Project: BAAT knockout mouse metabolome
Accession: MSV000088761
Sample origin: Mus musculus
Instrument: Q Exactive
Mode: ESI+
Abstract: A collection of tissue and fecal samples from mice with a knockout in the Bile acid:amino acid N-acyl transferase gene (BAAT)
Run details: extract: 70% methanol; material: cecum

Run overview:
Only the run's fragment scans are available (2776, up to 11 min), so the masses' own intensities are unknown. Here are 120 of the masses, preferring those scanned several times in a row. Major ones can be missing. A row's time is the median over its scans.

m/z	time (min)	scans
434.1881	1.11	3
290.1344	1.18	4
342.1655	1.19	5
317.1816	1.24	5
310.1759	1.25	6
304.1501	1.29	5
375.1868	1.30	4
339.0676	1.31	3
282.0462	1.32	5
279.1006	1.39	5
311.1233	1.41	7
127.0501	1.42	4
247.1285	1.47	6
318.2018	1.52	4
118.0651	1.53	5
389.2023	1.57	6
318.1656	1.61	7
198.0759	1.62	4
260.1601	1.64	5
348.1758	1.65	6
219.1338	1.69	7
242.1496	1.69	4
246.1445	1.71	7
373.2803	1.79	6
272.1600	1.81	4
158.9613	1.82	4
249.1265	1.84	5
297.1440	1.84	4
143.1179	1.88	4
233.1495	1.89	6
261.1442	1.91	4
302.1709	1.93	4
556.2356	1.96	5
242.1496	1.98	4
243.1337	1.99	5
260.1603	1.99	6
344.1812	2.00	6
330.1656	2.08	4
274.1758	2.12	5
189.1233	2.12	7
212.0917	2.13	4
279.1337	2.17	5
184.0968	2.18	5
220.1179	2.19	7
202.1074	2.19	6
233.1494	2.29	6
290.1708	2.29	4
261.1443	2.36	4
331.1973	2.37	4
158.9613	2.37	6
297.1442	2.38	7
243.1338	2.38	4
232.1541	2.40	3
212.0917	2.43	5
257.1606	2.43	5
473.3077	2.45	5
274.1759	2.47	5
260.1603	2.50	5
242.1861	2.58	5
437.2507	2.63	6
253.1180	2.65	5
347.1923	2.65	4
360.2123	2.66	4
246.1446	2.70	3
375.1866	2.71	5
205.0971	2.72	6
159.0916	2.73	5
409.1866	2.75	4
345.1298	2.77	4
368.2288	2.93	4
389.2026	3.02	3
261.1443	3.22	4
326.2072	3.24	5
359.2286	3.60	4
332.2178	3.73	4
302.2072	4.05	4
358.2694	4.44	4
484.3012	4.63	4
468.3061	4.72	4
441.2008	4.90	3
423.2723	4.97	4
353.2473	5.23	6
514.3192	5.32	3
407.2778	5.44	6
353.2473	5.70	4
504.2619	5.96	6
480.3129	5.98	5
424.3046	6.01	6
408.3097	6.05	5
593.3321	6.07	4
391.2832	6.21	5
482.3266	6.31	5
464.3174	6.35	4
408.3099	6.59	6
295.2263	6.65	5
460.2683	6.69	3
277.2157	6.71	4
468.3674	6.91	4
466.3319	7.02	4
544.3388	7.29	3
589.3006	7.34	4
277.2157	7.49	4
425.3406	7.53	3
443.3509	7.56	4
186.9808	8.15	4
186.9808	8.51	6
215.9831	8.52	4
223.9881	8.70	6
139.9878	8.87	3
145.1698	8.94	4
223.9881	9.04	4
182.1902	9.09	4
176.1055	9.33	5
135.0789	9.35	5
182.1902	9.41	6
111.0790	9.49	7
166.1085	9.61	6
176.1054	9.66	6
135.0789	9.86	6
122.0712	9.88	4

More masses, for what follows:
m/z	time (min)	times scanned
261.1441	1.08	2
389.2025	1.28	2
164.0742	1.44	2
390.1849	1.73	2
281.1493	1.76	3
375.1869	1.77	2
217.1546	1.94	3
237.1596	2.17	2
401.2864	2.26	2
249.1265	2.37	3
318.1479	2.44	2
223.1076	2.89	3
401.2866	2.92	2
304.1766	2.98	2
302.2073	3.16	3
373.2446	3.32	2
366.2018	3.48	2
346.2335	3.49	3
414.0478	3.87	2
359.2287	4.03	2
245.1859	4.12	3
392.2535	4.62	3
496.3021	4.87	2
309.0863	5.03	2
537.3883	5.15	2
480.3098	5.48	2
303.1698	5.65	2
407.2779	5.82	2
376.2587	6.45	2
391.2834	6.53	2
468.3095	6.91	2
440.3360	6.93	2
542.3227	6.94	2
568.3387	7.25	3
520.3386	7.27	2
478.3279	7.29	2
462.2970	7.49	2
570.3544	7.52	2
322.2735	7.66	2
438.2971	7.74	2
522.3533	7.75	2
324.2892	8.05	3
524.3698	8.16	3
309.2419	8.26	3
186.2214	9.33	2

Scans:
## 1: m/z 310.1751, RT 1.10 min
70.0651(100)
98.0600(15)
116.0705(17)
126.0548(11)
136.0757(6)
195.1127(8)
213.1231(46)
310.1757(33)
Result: [M+H]+ of C15H23N3O4; probably Pro-Pro-Pro, O=C(O)C1CCCN1C(=O)C1CCCN1C(=O)C1CCCN1 or a near isomer. Confidence 0.79. Likely class: Polypeptides.
Peak formulas, by exact mass: 70.0651 C4H8N+; 98.0600 C5H8NO+; 116.0705 C5H10NO2+; 126.0548 C6H8NO2+; 136.0757 C8H10NO+; 195.1127 C10H15N2O2+; 213.1231 C10H17N2O3+ loss of C5H7NO; 310.1757 C15H24N3O4+ precursor

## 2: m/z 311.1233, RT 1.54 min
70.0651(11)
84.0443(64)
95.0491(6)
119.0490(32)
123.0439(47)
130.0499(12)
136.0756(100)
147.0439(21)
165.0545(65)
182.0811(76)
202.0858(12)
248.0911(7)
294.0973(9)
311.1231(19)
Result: C14H18N2O6, seen as [M+H]+. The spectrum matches Glutamyltyrosine, NC(CCC(=O)NC(Cc1ccc(O)cc1)C(=O)O)C(=O)O (MSI level 2). Compound class: Carboxylic acids and derivatives.
Peak formulas, by exact mass: 84.0443 C4H6NO+; 95.0491 C6H7O+; 119.0490 C8H7O+; 123.0439 C7H7O2+; 130.0499 C5H8NO3+; 136.0756 C8H10NO+ tyrosine immonium; 147.0439 C9H7O2+; 165.0545 C9H9O3+; 182.0811 C9H12NO3+; 202.0858 C12H12NO2+; 248.0911 C13H14NO4+ loss of CH5NO2; 294.0973 C14H16NO6+ loss of NH3; 311.1231 C14H19N2O6+ precursor

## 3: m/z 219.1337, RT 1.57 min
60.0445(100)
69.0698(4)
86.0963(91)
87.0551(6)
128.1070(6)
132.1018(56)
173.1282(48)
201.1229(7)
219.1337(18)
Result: Serylleucine, C9H18N2O4, [M+H]+, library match (level 2). SMILES CC(C)CC(NC(=O)C(N)CO)C(=O)O Regioisomers cannot be ruled out by MS2. (Organic acids and derivatives / Carboxylic acids and derivatives).
Peak formulas, by exact mass: 60.0445 C2H6NO+; 69.0698 C5H9+; 86.0963 C5H12N+; 87.0551 C3H7N2O+; 128.1070 C7H14NO+ loss of C2H5NO3; 132.1018 C6H14NO2+ loss of C3H5NO2; 173.1282 C8H17N2O2+ loss of CH2O2; 201.1229 C9H17N2O3+ loss of H2O; 219.1337 C9H19N2O4+ precursor

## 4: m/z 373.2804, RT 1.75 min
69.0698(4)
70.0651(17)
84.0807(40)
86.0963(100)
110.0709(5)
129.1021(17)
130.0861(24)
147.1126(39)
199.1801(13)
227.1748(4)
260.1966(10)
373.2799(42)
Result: Level 2: isoleucylisoleucyllysine | C18H36N4O4 | [M+H]+ | CCC(C)C(N)C(=O)NC(C(=O)NC(CCCCN)C(=O)O)C(C)CC Regioisomers cannot be ruled out by MS2. Compound class: Polypeptides.
Peak formulas, by exact mass: 70.0651 C4H8N+; 84.0807 C5H10N+; 86.0963 C5H12N+; 110.0709 C5H8N3+; 129.1021 C6H13N2O+; 130.0861 C6H12NO2+; 147.1126 C6H15N2O2+; 199.1801 C11H23N2O+; 227.1748 C12H23N2O2+; 260.1966 C12H26N3O3+; 373.2799 C18H37N4O4+ precursor

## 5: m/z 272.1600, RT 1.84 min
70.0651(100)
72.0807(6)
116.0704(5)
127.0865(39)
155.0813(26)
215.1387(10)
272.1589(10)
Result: Tentatively Gly-Pro-Val, CC(C)C(NC(=O)C1CCCN1C(=O)CN)C(=O)O or a related isomer (C12H21N3O4, [M+H]+). Confidence 0.68. Likely class: Polypeptides.
Peak formulas, by exact mass: 70.0651 C4H8N+; 72.0807 C4H10N+; 116.0704 C5H10NO2+; 127.0865 C6H11N2O+; 155.0813 C7H11N2O2+; 215.1387 C10H19N2O3+ loss of C2H3NO; 272.1589 C12H22N3O4+ precursor

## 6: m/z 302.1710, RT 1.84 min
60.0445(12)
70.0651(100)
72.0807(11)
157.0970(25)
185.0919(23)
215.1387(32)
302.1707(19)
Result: [M+H]+ of C13H23N3O5; probably Ser-Pro-Val, CC(C)C(NC(=O)C1CCCN1C(=O)C(N)CO)C(=O)O or a near isomer. Confidence 0.73. Likely class: Carboxylic acids and derivatives.
Peak formulas, by exact mass: 60.0445 C2H6NO+; 70.0651 C4H8N+; 72.0807 C4H10N+; 157.0970 C7H13N2O2+; 185.0919 C8H13N2O3+; 215.1387 C10H19N2O3+ loss of C3H5NO2; 302.1707 C13H24N3O5+ precursor

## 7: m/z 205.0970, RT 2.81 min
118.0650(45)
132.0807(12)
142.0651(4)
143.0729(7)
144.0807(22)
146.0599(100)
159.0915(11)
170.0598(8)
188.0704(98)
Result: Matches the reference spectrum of Tryptophan. Formula C11H12N2O2, ion [M+H]+, structure c1cccc2[nH]cc(CC(N)C(=O)O)c12. Compound class: Indoles and derivatives.
Peak formulas, by exact mass: 118.0650 C8H8N+ loss of C3H5NO2; 132.0807 C9H10N+ loss of C2H3NO2; 142.0651 C10H8N+ loss of CH5NO2; 144.0807 C10H10N+ loss of CH3NO2; 146.0599 C9H8NO+ loss of C2H5NO; 159.0915 C10H11N2+ tryptophan immonium; 170.0598 C11H8NO+ loss of H2O + NH3; 188.0704 C11H10NO2+ loss of NH3

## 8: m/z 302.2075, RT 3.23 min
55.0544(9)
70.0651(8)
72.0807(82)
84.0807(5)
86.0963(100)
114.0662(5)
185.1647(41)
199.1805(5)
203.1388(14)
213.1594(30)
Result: Tentatively Ile-Val-Ala, CCC(C)C(N)C(=O)NC(C(=O)NC(C)C(=O)O)C(C)C or a related isomer (C14H27N3O4, [M+H]+). Confidence 0.51. Likely class: Polypeptides.
Possible structures for C14H27N3O4 [M+H]+ (probability): 0.24 Ile-Val-Ala, CCC(C)C(N)C(=O)NC(C(=O)NC(C)C(=O)O)C(C)C; 0.04 Val-Ile-Ala, CCC(C)C(NC(=O)C(N)C(C)C)C(=O)NC(C)C(=O)O; 0.03 Leu-Val-Ala, CC(C)CC(N)C(=O)NC(C(=O)NC(C)C(=O)O)C(C)C; 0.69 something else
Peak formulas, by exact mass: 55.0544 C4H7+; 70.0651 C4H8N+; 72.0807 C4H10N+; 84.0807 C5H10N+; 86.0963 C5H12N+; 114.0662 C4H8N3O+; 185.1647 C10H21N2O+; 199.1805 C11H23N2O+; 203.1388 C9H19N2O3+ loss of C5H9NO; 213.1594 C11H21N2O2+ loss of C3H7NO2

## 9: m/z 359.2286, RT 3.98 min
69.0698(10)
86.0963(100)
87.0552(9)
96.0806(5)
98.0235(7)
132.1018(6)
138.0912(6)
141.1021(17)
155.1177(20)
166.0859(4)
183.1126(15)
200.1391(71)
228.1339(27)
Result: Tentatively Asn-Leu-Ile, CCC(C)C(NC(=O)C(CC(C)C)NC(=O)C(N)CC(N)=O)C(=O)O or a related isomer (C16H30N4O5, [M+H]+). Confidence 0.52. Likely class: Polypeptides.
Peak formulas, by exact mass: 69.0698 C5H9+; 86.0963 C5H12N+; 87.0552 C3H7N2O+; 96.0806 C6H10N+; 98.0235 C4H4NO2+; 132.1018 C6H14NO2+; 138.0912 C8H12NO+; 141.1021 C7H13N2O+; 155.1177 C8H15N2O+; 166.0859 C9H12NO2+; 183.1126 C9H15N2O2+; 200.1391 C9H18N3O2+; 228.1339 C10H18N3O3+

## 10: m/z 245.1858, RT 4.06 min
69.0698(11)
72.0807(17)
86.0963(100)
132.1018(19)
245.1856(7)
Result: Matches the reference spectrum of H-Leu-Ile-OH. Formula C12H24N2O3, ion [M+H]+, structure CCC(C)C(NC(=O)C(N)CC(C)C)C(=O)O. Stereochemistry is not determined. Compound class: Organic acids and derivatives / Carboxylic acids and derivatives.
Peak formulas, by exact mass: 69.0698 C5H9+; 72.0807 C4H10N+; 86.0963 C5H12N+; 132.1018 C6H14NO2+; 245.1856 C12H25N2O3+ precursor

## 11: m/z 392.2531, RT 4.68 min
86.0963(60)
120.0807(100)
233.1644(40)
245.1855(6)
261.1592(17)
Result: Tentatively Phe-Leu-Ile, CCC(C)C(NC(=O)C(CC(C)C)NC(=O)C(N)Cc1ccccc1)C(=O)O or a related isomer (C21H33N3O4, [M+H]+). Confidence 0.52. Likely class: Polypeptides.
Peak formulas, by exact mass: 86.0963 C5H12N+; 120.0807 C8H10N+; 233.1644 C14H21N2O+; 245.1855 C12H25N2O3+; 261.1592 C15H21N2O2+

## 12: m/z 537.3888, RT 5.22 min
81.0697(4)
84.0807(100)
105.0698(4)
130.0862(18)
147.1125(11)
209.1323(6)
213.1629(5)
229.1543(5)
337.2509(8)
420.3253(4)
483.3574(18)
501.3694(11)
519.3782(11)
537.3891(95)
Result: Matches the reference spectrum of Lys-CA. Formula C30H52N2O6, ion [M+H]+, structure CC(CCC(=O)NC(CCCCN)C(=O)O)C1CCC2C3C(O)CC4CC(O)CCC4(C)C3CC(O)C12C.
Peak formulas, by exact mass: 84.0807 C5H10N+; 130.0862 C6H12NO2+; 147.1125 C6H15N2O2+; 209.1323 C16H17+; 213.1629 C16H21+; 229.1543 C11H21N2O3+; 420.3253 C29H42NO+; 483.3574 C30H47N2O3+ loss of 3 H2O; 501.3694 C30H49N2O4+ loss of 2 H2O; 519.3782 C30H51N2O5+ loss of H2O; 537.3891 C30H53N2O6+ precursor

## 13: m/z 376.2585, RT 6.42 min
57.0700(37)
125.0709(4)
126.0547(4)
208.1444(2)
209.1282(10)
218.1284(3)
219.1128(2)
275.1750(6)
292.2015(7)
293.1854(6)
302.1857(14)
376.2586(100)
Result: Likely CC(C)(C)C(=O)Nc1cc(NC(=O)C(C)(C)C)cc(NC(=O)C(C)(C)C)c1 (C21H33N3O3, [M+H]+). Confidence 0.75. Likely class: Benzene and substituted derivatives.
Possible structures for C21H33N3O3 [M+H]+ (probability): 0.75 CC(C)(C)C(=O)Nc1cc(NC(=O)C(C)(C)C)cc(NC(=O)C(C)(C)C)c1; 0.25 something else
Peak formulas, by exact mass: 57.0700 C4H9+; 125.0709 C6H9N2O+; 126.0547 C6H8NO2+; 208.1444 C11H18N3O+; 209.1282 C11H17N2O2+; 218.1284 C12H16N3O+; 219.1128 C12H15N2O2+; 275.1750 C16H23N2O2+; 292.2015 C16H26N3O2+ loss of C5H8O; 293.1854 C16H25N2O3+ loss of C5H9N; 302.1857 C17H24N3O2+ loss of C4H10O; 376.2586 C21H34N3O3+ precursor

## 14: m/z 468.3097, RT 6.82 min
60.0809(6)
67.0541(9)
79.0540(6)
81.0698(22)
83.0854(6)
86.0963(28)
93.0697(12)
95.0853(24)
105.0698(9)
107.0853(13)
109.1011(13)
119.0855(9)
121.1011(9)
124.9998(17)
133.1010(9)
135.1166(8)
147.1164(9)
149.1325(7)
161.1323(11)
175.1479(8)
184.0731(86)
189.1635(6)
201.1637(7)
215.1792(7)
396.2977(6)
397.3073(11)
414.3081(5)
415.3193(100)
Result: Level 3: LPC 14:0 | C22H46NO7P | [M+H]+.
Peak formulas, by exact mass: 60.0809 C3H10N+; 67.0541 C5H7+; 79.0540 C6H7+; 81.0698 C6H9+; 83.0854 C6H11+; 86.0963 C5H12N+; 93.0697 C7H9+; 95.0853 C7H11+; 105.0698 C8H9+; 107.0853 C8H11+; 109.1011 C8H13+; 119.0855 C9H11+; 121.1011 C9H13+; 124.9998 C2H6O4P+; 133.1010 C10H13+; 135.1166 C10H15+; 147.1164 C11H15+; 149.1325 C11H17+; 161.1323 C12H17+; 175.1479 C13H19+; 184.0731 C5H15NO4P+; 189.1635 C14H21+; 201.1637 C15H21+; 215.1792 C16H23+; 397.3073 C20H46O5P+ loss of C2HNO2

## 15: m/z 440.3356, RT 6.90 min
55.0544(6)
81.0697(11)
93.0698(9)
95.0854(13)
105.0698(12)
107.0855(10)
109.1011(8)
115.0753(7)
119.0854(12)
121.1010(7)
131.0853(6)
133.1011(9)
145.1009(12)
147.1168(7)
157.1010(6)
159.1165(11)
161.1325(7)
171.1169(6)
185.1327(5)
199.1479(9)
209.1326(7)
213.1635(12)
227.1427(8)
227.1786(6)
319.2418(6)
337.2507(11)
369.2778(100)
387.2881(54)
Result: Cholic Acid, Methyl Ester, COC(=O)CCC(C)C1CCC2C3C(O)CC4CC(O)CCC4(C)C3CC(O)C12C or a close isomer (C25H42O5, [M+NH4]+). Confidence 0.93. Likely class: Steroids and steroid derivatives.
Possible structures for C25H42O5 [M+NH4]+ (probability): 0.28 Cholic Acid, Methyl Ester, COC(=O)CCC(C)C1CCC2C3C(O)CC4CC(O)CCC4(C)C3CC(O)C12C; 0.06 CC(CC(C)C1CCC2C3C(O)CC4CC(O)CCC4(C)C3CC(O)C12C)C(=O)O; 0.03 COC(=O)CCC(C)C1CC(O)C2C3C(O)CC4CC(O)CCC4(C)C3CCC12C; 0.63 something else
Peak formulas, by exact mass: 55.0544 C4H7+; 81.0697 C6H9+; 93.0698 C7H9+; 95.0854 C7H11+; 105.0698 C8H9+; 107.0855 C8H11+; 109.1011 C8H13+; 115.0753 C6H11O2+; 119.0854 C9H11+; 121.1010 C9H13+; 131.0853 C10H11+; 133.1011 C10H13+; 145.1009 C11H13+; 147.1168 C11H15+; 157.1010 C12H13+; 159.1165 C12H15+; 161.1325 C12H17+; 171.1169 C13H15+; 185.1327 C14H17+; 199.1479 C15H19+; 209.1326 C16H17+; 213.1635 C16H21+; 227.1427 C16H19O+; 227.1786 C17H23+; 337.2507 C24H33O+; 369.2778 C25H37O2+; 387.2881 C25H39O3+ loss of 2 H2O + NH3

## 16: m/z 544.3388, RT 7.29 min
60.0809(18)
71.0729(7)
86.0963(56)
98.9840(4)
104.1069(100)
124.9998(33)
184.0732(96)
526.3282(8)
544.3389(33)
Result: lysophosphatidylcholine; LPC 20:4; C28H50NO7P; [M+H]+. Double-bond position and branching are not determined.
Peak formulas, by exact mass: 60.0809 C3H10N+; 86.0963 C5H12N+; 98.9840 H4O4P+; 104.1069 C5H14NO+; 124.9998 C2H6O4P+; 184.0732 C5H15NO4P+; 526.3282 C28H49NO6P+ loss of H2O; 544.3389 C28H51NO7P+ precursor

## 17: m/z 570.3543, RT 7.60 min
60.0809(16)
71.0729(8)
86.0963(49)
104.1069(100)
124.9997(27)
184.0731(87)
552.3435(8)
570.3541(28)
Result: Level 3: LPC 22:5 | C30H52NO7P | [M+H]+.
Peak formulas, by exact mass: 60.0809 C3H10N+; 86.0963 C5H12N+; 104.1069 C5H14NO+; 124.9997 C2H6O4P+; 184.0731 C5H15NO4P+; 552.3435 C30H51NO6P+ loss of H2O; 570.3541 C30H53NO7P+ precursor

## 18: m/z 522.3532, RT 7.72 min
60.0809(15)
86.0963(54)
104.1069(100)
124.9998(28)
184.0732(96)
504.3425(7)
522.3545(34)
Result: LPC 18:1, C26H52NO7P, [M+H]+; lysophosphatidylcholine by its class-specific fragments. The chain is known only by its carbons and double bonds.
Peak formulas, by exact mass: 60.0809 C3H10N+; 86.0963 C5H12N+; 104.1069 C5H14NO+; 124.9998 C2H6O4P+; 184.0732 C5H15NO4P+; 504.3425 C26H51NO6P+ loss of H2O; 522.3545 C26H53NO7P+ precursor

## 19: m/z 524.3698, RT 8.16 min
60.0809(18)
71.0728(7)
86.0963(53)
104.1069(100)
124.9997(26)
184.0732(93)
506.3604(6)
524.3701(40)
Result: lysophosphatidylcholine; LPC 18:0; C26H54NO7P; [M+H]+.
Peak formulas, by exact mass: 60.0809 C3H10N+; 86.0963 C5H12N+; 104.1069 C5H14NO+; 124.9997 C2H6O4P+; 184.0732 C5H15NO4P+; 506.3604 C26H53NO6P+ loss of H2O; 524.3701 C26H55NO7P+ precursor

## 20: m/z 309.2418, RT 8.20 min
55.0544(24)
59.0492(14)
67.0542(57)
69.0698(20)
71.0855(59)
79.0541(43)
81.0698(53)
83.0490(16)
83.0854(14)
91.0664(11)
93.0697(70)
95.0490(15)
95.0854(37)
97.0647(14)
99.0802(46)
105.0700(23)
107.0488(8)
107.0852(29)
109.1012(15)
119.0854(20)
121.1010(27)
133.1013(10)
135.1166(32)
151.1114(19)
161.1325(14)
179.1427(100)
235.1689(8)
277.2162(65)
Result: A weak lead: FA 18:3;O methyl ester, C19H32O3, [M+H]+. Confidence 0.64.
Peak formulas, by exact mass: 55.0544 C4H7+; 59.0492 C3H7O+; 67.0542 C5H7+; 69.0698 C5H9+; 71.0855 C5H11+; 79.0541 C6H7+; 81.0698 C6H9+; 83.0490 C5H7O+; 83.0854 C6H11+; 93.0697 C7H9+; 95.0490 C6H7O+; 95.0854 C7H11+; 97.0647 C6H9O+; 99.0802 C6H11O+; 105.0700 C8H9+; 107.0488 C7H7O+; 107.0852 C8H11+; 109.1012 C8H13+; 119.0854 C9H11+; 121.1010 C9H13+; 133.1013 C10H13+; 135.1166 C10H15+; 151.1114 C10H15O+; 161.1325 C12H17+; 179.1427 C12H19O+; 235.1689 C15H23O2+ loss of C4H10O; 277.2162 C18H29O2+ loss of CH4O

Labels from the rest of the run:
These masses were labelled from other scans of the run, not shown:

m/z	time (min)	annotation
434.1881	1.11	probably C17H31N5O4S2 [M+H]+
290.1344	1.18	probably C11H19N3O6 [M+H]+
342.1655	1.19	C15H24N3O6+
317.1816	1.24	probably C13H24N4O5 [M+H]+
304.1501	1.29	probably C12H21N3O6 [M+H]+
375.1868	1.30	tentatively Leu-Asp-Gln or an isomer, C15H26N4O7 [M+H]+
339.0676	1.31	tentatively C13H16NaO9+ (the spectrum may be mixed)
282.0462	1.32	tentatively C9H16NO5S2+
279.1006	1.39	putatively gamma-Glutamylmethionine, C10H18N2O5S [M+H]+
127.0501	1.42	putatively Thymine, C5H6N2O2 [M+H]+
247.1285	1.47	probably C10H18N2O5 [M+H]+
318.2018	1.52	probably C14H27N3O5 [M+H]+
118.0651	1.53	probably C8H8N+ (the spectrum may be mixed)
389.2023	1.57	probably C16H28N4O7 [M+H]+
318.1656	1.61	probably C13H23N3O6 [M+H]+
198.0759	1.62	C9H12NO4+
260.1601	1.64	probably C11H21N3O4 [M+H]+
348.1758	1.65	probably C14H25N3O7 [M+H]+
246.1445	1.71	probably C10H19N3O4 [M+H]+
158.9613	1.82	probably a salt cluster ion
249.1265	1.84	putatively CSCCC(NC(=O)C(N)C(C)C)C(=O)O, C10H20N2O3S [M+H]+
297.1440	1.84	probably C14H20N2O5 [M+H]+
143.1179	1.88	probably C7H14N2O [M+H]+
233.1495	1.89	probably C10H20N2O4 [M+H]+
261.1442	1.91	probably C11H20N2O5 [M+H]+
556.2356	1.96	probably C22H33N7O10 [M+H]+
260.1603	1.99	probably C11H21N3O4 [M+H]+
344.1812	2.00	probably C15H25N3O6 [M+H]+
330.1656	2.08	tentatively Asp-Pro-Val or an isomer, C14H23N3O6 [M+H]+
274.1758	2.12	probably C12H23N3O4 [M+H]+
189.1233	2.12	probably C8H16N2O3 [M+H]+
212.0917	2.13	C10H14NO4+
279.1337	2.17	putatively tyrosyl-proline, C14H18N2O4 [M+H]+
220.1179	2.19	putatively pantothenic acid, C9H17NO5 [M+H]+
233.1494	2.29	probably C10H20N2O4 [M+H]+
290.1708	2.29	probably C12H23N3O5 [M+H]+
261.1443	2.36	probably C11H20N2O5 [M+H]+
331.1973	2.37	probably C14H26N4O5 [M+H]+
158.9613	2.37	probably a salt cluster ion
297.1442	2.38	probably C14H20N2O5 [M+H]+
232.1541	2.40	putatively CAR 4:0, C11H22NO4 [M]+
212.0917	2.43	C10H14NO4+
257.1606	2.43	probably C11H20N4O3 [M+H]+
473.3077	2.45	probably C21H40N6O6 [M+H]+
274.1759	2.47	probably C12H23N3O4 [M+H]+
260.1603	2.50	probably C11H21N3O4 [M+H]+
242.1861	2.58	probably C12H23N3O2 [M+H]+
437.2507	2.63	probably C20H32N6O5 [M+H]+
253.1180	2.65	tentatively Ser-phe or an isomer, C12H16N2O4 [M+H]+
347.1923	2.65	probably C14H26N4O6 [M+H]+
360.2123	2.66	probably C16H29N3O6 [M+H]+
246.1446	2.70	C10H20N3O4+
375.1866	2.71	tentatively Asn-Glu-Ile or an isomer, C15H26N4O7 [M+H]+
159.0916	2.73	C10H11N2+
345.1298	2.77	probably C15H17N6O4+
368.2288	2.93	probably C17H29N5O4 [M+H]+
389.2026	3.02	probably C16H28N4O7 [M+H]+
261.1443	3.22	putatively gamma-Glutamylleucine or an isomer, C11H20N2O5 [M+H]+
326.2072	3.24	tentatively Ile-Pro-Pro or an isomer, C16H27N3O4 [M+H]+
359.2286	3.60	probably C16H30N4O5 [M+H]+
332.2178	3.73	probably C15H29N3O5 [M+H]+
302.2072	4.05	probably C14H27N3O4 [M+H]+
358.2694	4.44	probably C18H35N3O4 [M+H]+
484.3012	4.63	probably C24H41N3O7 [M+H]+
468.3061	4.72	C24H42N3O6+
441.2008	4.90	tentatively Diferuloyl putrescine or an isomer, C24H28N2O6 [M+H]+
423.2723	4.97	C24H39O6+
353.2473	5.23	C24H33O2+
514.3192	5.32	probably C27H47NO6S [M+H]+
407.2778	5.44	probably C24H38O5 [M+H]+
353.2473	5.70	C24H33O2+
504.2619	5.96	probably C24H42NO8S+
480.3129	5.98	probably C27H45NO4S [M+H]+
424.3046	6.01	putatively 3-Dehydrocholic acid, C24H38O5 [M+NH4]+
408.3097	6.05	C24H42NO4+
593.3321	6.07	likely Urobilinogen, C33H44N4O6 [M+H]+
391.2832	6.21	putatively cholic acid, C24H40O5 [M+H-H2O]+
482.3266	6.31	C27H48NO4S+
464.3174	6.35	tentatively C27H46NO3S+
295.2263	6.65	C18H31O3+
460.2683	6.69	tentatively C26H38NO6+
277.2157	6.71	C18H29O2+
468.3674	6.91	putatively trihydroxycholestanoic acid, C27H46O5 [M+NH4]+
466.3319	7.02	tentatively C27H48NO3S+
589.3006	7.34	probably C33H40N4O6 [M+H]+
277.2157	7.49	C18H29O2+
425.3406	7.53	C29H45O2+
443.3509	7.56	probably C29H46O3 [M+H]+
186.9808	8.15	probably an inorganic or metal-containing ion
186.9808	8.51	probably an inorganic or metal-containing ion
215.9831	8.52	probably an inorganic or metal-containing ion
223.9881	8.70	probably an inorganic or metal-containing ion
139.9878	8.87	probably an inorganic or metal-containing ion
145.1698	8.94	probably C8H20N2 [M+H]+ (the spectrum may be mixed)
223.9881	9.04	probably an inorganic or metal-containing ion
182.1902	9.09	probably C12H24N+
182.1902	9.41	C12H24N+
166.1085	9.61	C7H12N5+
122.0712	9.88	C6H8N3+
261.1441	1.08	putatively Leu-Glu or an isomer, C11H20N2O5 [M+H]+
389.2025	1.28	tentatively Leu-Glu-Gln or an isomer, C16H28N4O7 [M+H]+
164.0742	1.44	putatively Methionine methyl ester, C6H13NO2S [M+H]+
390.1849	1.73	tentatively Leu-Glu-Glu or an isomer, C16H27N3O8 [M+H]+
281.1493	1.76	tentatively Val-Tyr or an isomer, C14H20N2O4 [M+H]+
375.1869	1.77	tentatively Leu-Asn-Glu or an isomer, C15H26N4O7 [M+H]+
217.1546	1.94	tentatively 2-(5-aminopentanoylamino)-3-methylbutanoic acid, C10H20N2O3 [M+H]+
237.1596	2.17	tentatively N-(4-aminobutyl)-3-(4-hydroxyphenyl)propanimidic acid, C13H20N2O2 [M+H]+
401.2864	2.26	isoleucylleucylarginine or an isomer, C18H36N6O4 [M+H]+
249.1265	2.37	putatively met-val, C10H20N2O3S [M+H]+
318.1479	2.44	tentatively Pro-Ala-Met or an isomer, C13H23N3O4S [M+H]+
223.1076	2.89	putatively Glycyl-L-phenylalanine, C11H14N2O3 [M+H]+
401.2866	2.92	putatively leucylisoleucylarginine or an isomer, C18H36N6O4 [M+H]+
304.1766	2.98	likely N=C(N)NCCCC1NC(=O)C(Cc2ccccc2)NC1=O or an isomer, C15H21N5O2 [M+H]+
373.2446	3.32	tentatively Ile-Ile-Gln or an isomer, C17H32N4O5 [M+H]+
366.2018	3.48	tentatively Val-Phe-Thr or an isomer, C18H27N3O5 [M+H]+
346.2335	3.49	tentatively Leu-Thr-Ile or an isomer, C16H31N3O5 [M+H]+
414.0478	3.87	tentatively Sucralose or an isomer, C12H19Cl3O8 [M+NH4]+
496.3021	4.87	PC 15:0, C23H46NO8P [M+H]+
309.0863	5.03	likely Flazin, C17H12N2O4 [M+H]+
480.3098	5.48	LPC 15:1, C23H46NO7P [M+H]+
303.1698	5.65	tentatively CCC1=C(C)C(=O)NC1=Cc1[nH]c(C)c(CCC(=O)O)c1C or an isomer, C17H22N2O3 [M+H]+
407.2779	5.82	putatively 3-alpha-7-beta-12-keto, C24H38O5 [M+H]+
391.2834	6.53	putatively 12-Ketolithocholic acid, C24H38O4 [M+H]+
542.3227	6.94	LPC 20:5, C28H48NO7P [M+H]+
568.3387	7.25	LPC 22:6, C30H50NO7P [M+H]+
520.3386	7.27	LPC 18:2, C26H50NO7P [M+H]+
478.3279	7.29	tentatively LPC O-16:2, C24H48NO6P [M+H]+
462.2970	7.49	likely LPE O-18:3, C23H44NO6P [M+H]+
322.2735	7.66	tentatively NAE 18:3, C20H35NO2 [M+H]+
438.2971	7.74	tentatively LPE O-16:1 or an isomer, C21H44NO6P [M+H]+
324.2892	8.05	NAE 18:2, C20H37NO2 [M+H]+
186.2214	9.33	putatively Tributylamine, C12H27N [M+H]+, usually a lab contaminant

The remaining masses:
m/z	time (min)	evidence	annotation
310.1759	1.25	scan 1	likely Pro-Pro-Pro or an isomer, C15H23N3O4 [M+H]+
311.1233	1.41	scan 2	putatively Glutamyltyrosine, C14H18N2O6 [M+H]+
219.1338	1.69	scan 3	putatively Serylleucine or an isomer, C9H18N2O4 [M+H]+
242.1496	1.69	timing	probably [M+H-H2O]+ of the molecule that gives 260.1601 (C11H21N3O4)
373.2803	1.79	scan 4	putatively isoleucylisoleucyllysine or an isomer, C18H36N4O4 [M+H]+
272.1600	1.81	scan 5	tentatively Gly-Pro-Val or an isomer, C12H21N3O4 [M+H]+
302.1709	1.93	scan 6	likely Ser-Pro-Val or an isomer, C13H23N3O5 [M+H]+
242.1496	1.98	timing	probably [M+H-H2O]+ of the molecule that gives 260.1603 (C11H21N3O4)
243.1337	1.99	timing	probably [M+H-NH3]+ of the molecule that gives 260.1603 (C11H21N3O4)
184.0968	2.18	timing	probably [M+H-2H2O]+ of the molecule that gives 220.1179 (putatively pantothenic acid)
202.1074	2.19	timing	probably [M+H-H2O]+ of the molecule that gives 220.1179 (putatively pantothenic acid)
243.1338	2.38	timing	probably [M+H-H2O]+ of the molecule that gives 261.1443 (C11H20N2O5)
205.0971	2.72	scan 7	putatively Tryptophan, C11H12N2O2 [M+H]+
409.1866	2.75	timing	probably [2M+H]+ of the molecule that gives 205.0971 (putatively Tryptophan)
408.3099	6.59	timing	probably [M+NH4]+ of the molecule that gives 391.2834 (putatively 12-Ketolithocholic acid)
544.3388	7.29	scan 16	LPC 20:4, C28H50NO7P [M+H]+
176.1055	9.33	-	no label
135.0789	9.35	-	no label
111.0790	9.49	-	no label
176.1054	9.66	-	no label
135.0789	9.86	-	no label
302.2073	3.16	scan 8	tentatively Ile-Val-Ala or an isomer, C14H27N3O4 [M+H]+
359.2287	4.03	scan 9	tentatively Asn-Leu-Ile or an isomer, C16H30N4O5 [M+H]+
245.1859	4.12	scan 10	putatively H-Leu-Ile-OH or an isomer, C12H24N2O3 [M+H]+
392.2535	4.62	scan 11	tentatively Phe-Leu-Ile or an isomer, C21H33N3O4 [M+H]+
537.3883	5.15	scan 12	putatively Lys-CA, C30H52N2O6 [M+H]+
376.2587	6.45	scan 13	likely CC(C)(C)C(=O)Nc1cc(NC(=O)C(C)(C)C)cc(NC(=O)C(C)(C)C)c1, C21H33N3O3 [M+H]+, usually a lab contaminant
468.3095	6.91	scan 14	LPC 14:0, C22H46NO7P [M+H]+
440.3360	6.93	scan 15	Cholic Acid, Methyl Ester or an isomer, C25H42O5 [M+NH4]+
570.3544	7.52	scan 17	LPC 22:5, C30H52NO7P [M+H]+
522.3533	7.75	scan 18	LPC 18:1, C26H52NO7P [M+H]+
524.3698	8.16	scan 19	LPC 18:0, C26H54NO7P [M+H]+
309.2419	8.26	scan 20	tentatively FA 18:3;O methyl ester, C19H32O3 [M+H]+

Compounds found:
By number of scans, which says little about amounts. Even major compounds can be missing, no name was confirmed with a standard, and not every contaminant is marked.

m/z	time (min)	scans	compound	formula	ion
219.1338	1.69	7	putatively Serylleucine or an isomer	C9H18N2O4	[M+H]+
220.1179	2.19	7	putatively pantothenic acid	C9H17NO5	[M+H]+
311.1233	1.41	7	putatively Glutamyltyrosine	C14H18N2O6	[M+H]+
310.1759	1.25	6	likely Pro-Pro-Pro or an isomer	C15H23N3O4	[M+H]+
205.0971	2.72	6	putatively Tryptophan	C11H12N2O2	[M+H]+
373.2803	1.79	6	putatively isoleucylisoleucyllysine or an isomer	C18H36N4O4	[M+H]+
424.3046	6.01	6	putatively 3-Dehydrocholic acid	C24H38O5	[M+NH4]+
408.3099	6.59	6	putatively 12-Ketolithocholic acid	C24H38O4	probably [M+NH4]+
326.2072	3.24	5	tentatively Ile-Pro-Pro or an isomer	C16H27N3O4	[M+H]+
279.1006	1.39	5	putatively gamma-Glutamylmethionine	C10H18N2O5S	[M+H]+
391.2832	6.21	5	putatively cholic acid	C24H40O5	[M+H-H2O]+
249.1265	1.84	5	putatively CSCCC(NC(=O)C(N)C(C)C)C(=O)O	C10H20N2O3S	[M+H]+
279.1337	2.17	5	putatively tyrosyl-proline	C14H18N2O4	[M+H]+
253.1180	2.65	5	tentatively Ser-phe or an isomer	C12H16N2O4	[M+H]+
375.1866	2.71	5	tentatively Asn-Glu-Ile or an isomer	C15H26N4O7	[M+H]+
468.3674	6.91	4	putatively trihydroxycholestanoic acid	C27H46O5	[M+NH4]+
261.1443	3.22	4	putatively gamma-Glutamylleucine or an isomer	C11H20N2O5	[M+H]+
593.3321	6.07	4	likely Urobilinogen	C33H44N4O6	[M+H]+
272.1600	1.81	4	tentatively Gly-Pro-Val or an isomer	C12H21N3O4	[M+H]+
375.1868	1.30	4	tentatively Leu-Asp-Gln or an isomer	C15H26N4O7	[M+H]+
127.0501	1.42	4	putatively Thymine	C5H6N2O2	[M+H]+
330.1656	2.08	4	tentatively Asp-Pro-Val or an isomer	C14H23N3O6	[M+H]+
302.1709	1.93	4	likely Ser-Pro-Val or an isomer	C13H23N3O5	[M+H]+
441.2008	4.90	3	tentatively Diferuloyl putrescine or an isomer	C24H28N2O6	[M+H]+
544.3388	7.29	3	LPC 20:4	C28H50NO7P	[M+H]+
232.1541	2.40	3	putatively CAR 4:0	C11H22NO4	[M]+
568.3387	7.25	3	LPC 22:6	C30H50NO7P	[M+H]+
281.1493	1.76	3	tentatively Val-Tyr or an isomer	C14H20N2O4	[M+H]+
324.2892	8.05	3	NAE 18:2	C20H37NO2	[M+H]+
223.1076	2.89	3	putatively Glycyl-L-phenylalanine	C11H14N2O3	[M+H]+
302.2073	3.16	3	tentatively Ile-Val-Ala or an isomer	C14H27N3O4	[M+H]+
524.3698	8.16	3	LPC 18:0	C26H54NO7P	[M+H]+
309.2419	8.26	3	tentatively FA 18:3;O methyl ester	C19H32O3	[M+H]+
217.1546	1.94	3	tentatively 2-(5-aminopentanoylamino)-3-methylbutanoic acid	C10H20N2O3	[M+H]+
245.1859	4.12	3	putatively H-Leu-Ile-OH or an isomer	C12H24N2O3	[M+H]+
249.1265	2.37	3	putatively met-val	C10H20N2O3S	[M+H]+
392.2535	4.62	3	tentatively Phe-Leu-Ile or an isomer	C21H33N3O4	[M+H]+
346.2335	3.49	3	tentatively Leu-Thr-Ile or an isomer	C16H31N3O5	[M+H]+
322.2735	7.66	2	tentatively NAE 18:3	C20H35NO2	[M+H]+
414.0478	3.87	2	tentatively Sucralose or an isomer	C12H19Cl3O8	[M+NH4]+
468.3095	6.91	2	LPC 14:0	C22H46NO7P	[M+H]+
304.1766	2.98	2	likely N=C(N)NCCCC1NC(=O)C(Cc2ccccc2)NC1=O or an isomer	C15H21N5O2	[M+H]+
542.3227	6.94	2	LPC 20:5	C28H48NO7P	[M+H]+
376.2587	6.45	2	likely CC(C)(C)C(=O)Nc1cc(NC(=O)C(C)(C)C)cc(NC(=O)C(C)(C)C)c1, usually a lab contaminant	C21H33N3O3	[M+H]+
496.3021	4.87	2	PC 15:0	C23H46NO8P	[M+H]+
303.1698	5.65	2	tentatively CCC1=C(C)C(=O)NC1=Cc1[nH]c(C)c(CCC(=O)O)c1C or an isomer	C17H22N2O3	[M+H]+
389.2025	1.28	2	tentatively Leu-Glu-Gln or an isomer	C16H28N4O7	[M+H]+
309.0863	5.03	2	likely Flazin	C17H12N2O4	[M+H]+
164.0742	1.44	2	putatively Methionine methyl ester	C6H13NO2S	[M+H]+
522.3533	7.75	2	LPC 18:1	C26H52NO7P	[M+H]+
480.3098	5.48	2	LPC 15:1	C23H46NO7P	[M+H]+
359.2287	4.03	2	tentatively Asn-Leu-Ile or an isomer	C16H30N4O5	[M+H]+
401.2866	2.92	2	putatively leucylisoleucylarginine or an isomer	C18H36N6O4	[M+H]+
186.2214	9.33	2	putatively Tributylamine, usually a lab contaminant	C12H27N	[M+H]+
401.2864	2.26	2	isoleucylleucylarginine or an isomer	C18H36N6O4	[M+H]+
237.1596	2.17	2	tentatively N-(4-aminobutyl)-3-(4-hydroxyphenyl)propanimidic acid	C13H20N2O2	[M+H]+
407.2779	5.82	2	putatively 3-alpha-7-beta-12-keto	C24H38O5	[M+H]+
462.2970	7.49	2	likely LPE O-18:3	C23H44NO6P	[M+H]+
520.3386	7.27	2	LPC 18:2	C26H50NO7P	[M+H]+
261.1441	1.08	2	putatively Leu-Glu or an isomer	C11H20N2O5	[M+H]+
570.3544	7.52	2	LPC 22:5	C30H52NO7P	[M+H]+
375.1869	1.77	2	tentatively Leu-Asn-Glu or an isomer	C15H26N4O7	[M+H]+
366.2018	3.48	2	tentatively Val-Phe-Thr or an isomer	C18H27N3O5	[M+H]+
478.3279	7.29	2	tentatively LPC O-16:2	C24H48NO6P	[M+H]+
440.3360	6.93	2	Cholic Acid, Methyl Ester or an isomer	C25H42O5	[M+NH4]+
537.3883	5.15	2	putatively Lys-CA	C30H52N2O6	[M+H]+
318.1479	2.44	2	tentatively Pro-Ala-Met or an isomer	C13H23N3O4S	[M+H]+
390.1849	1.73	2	tentatively Leu-Glu-Glu or an isomer	C16H27N3O8	[M+H]+
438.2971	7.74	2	tentatively LPE O-16:1 or an isomer	C21H44NO6P	[M+H]+
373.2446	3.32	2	tentatively Ile-Ile-Gln or an isomer	C17H32N4O5	[M+H]+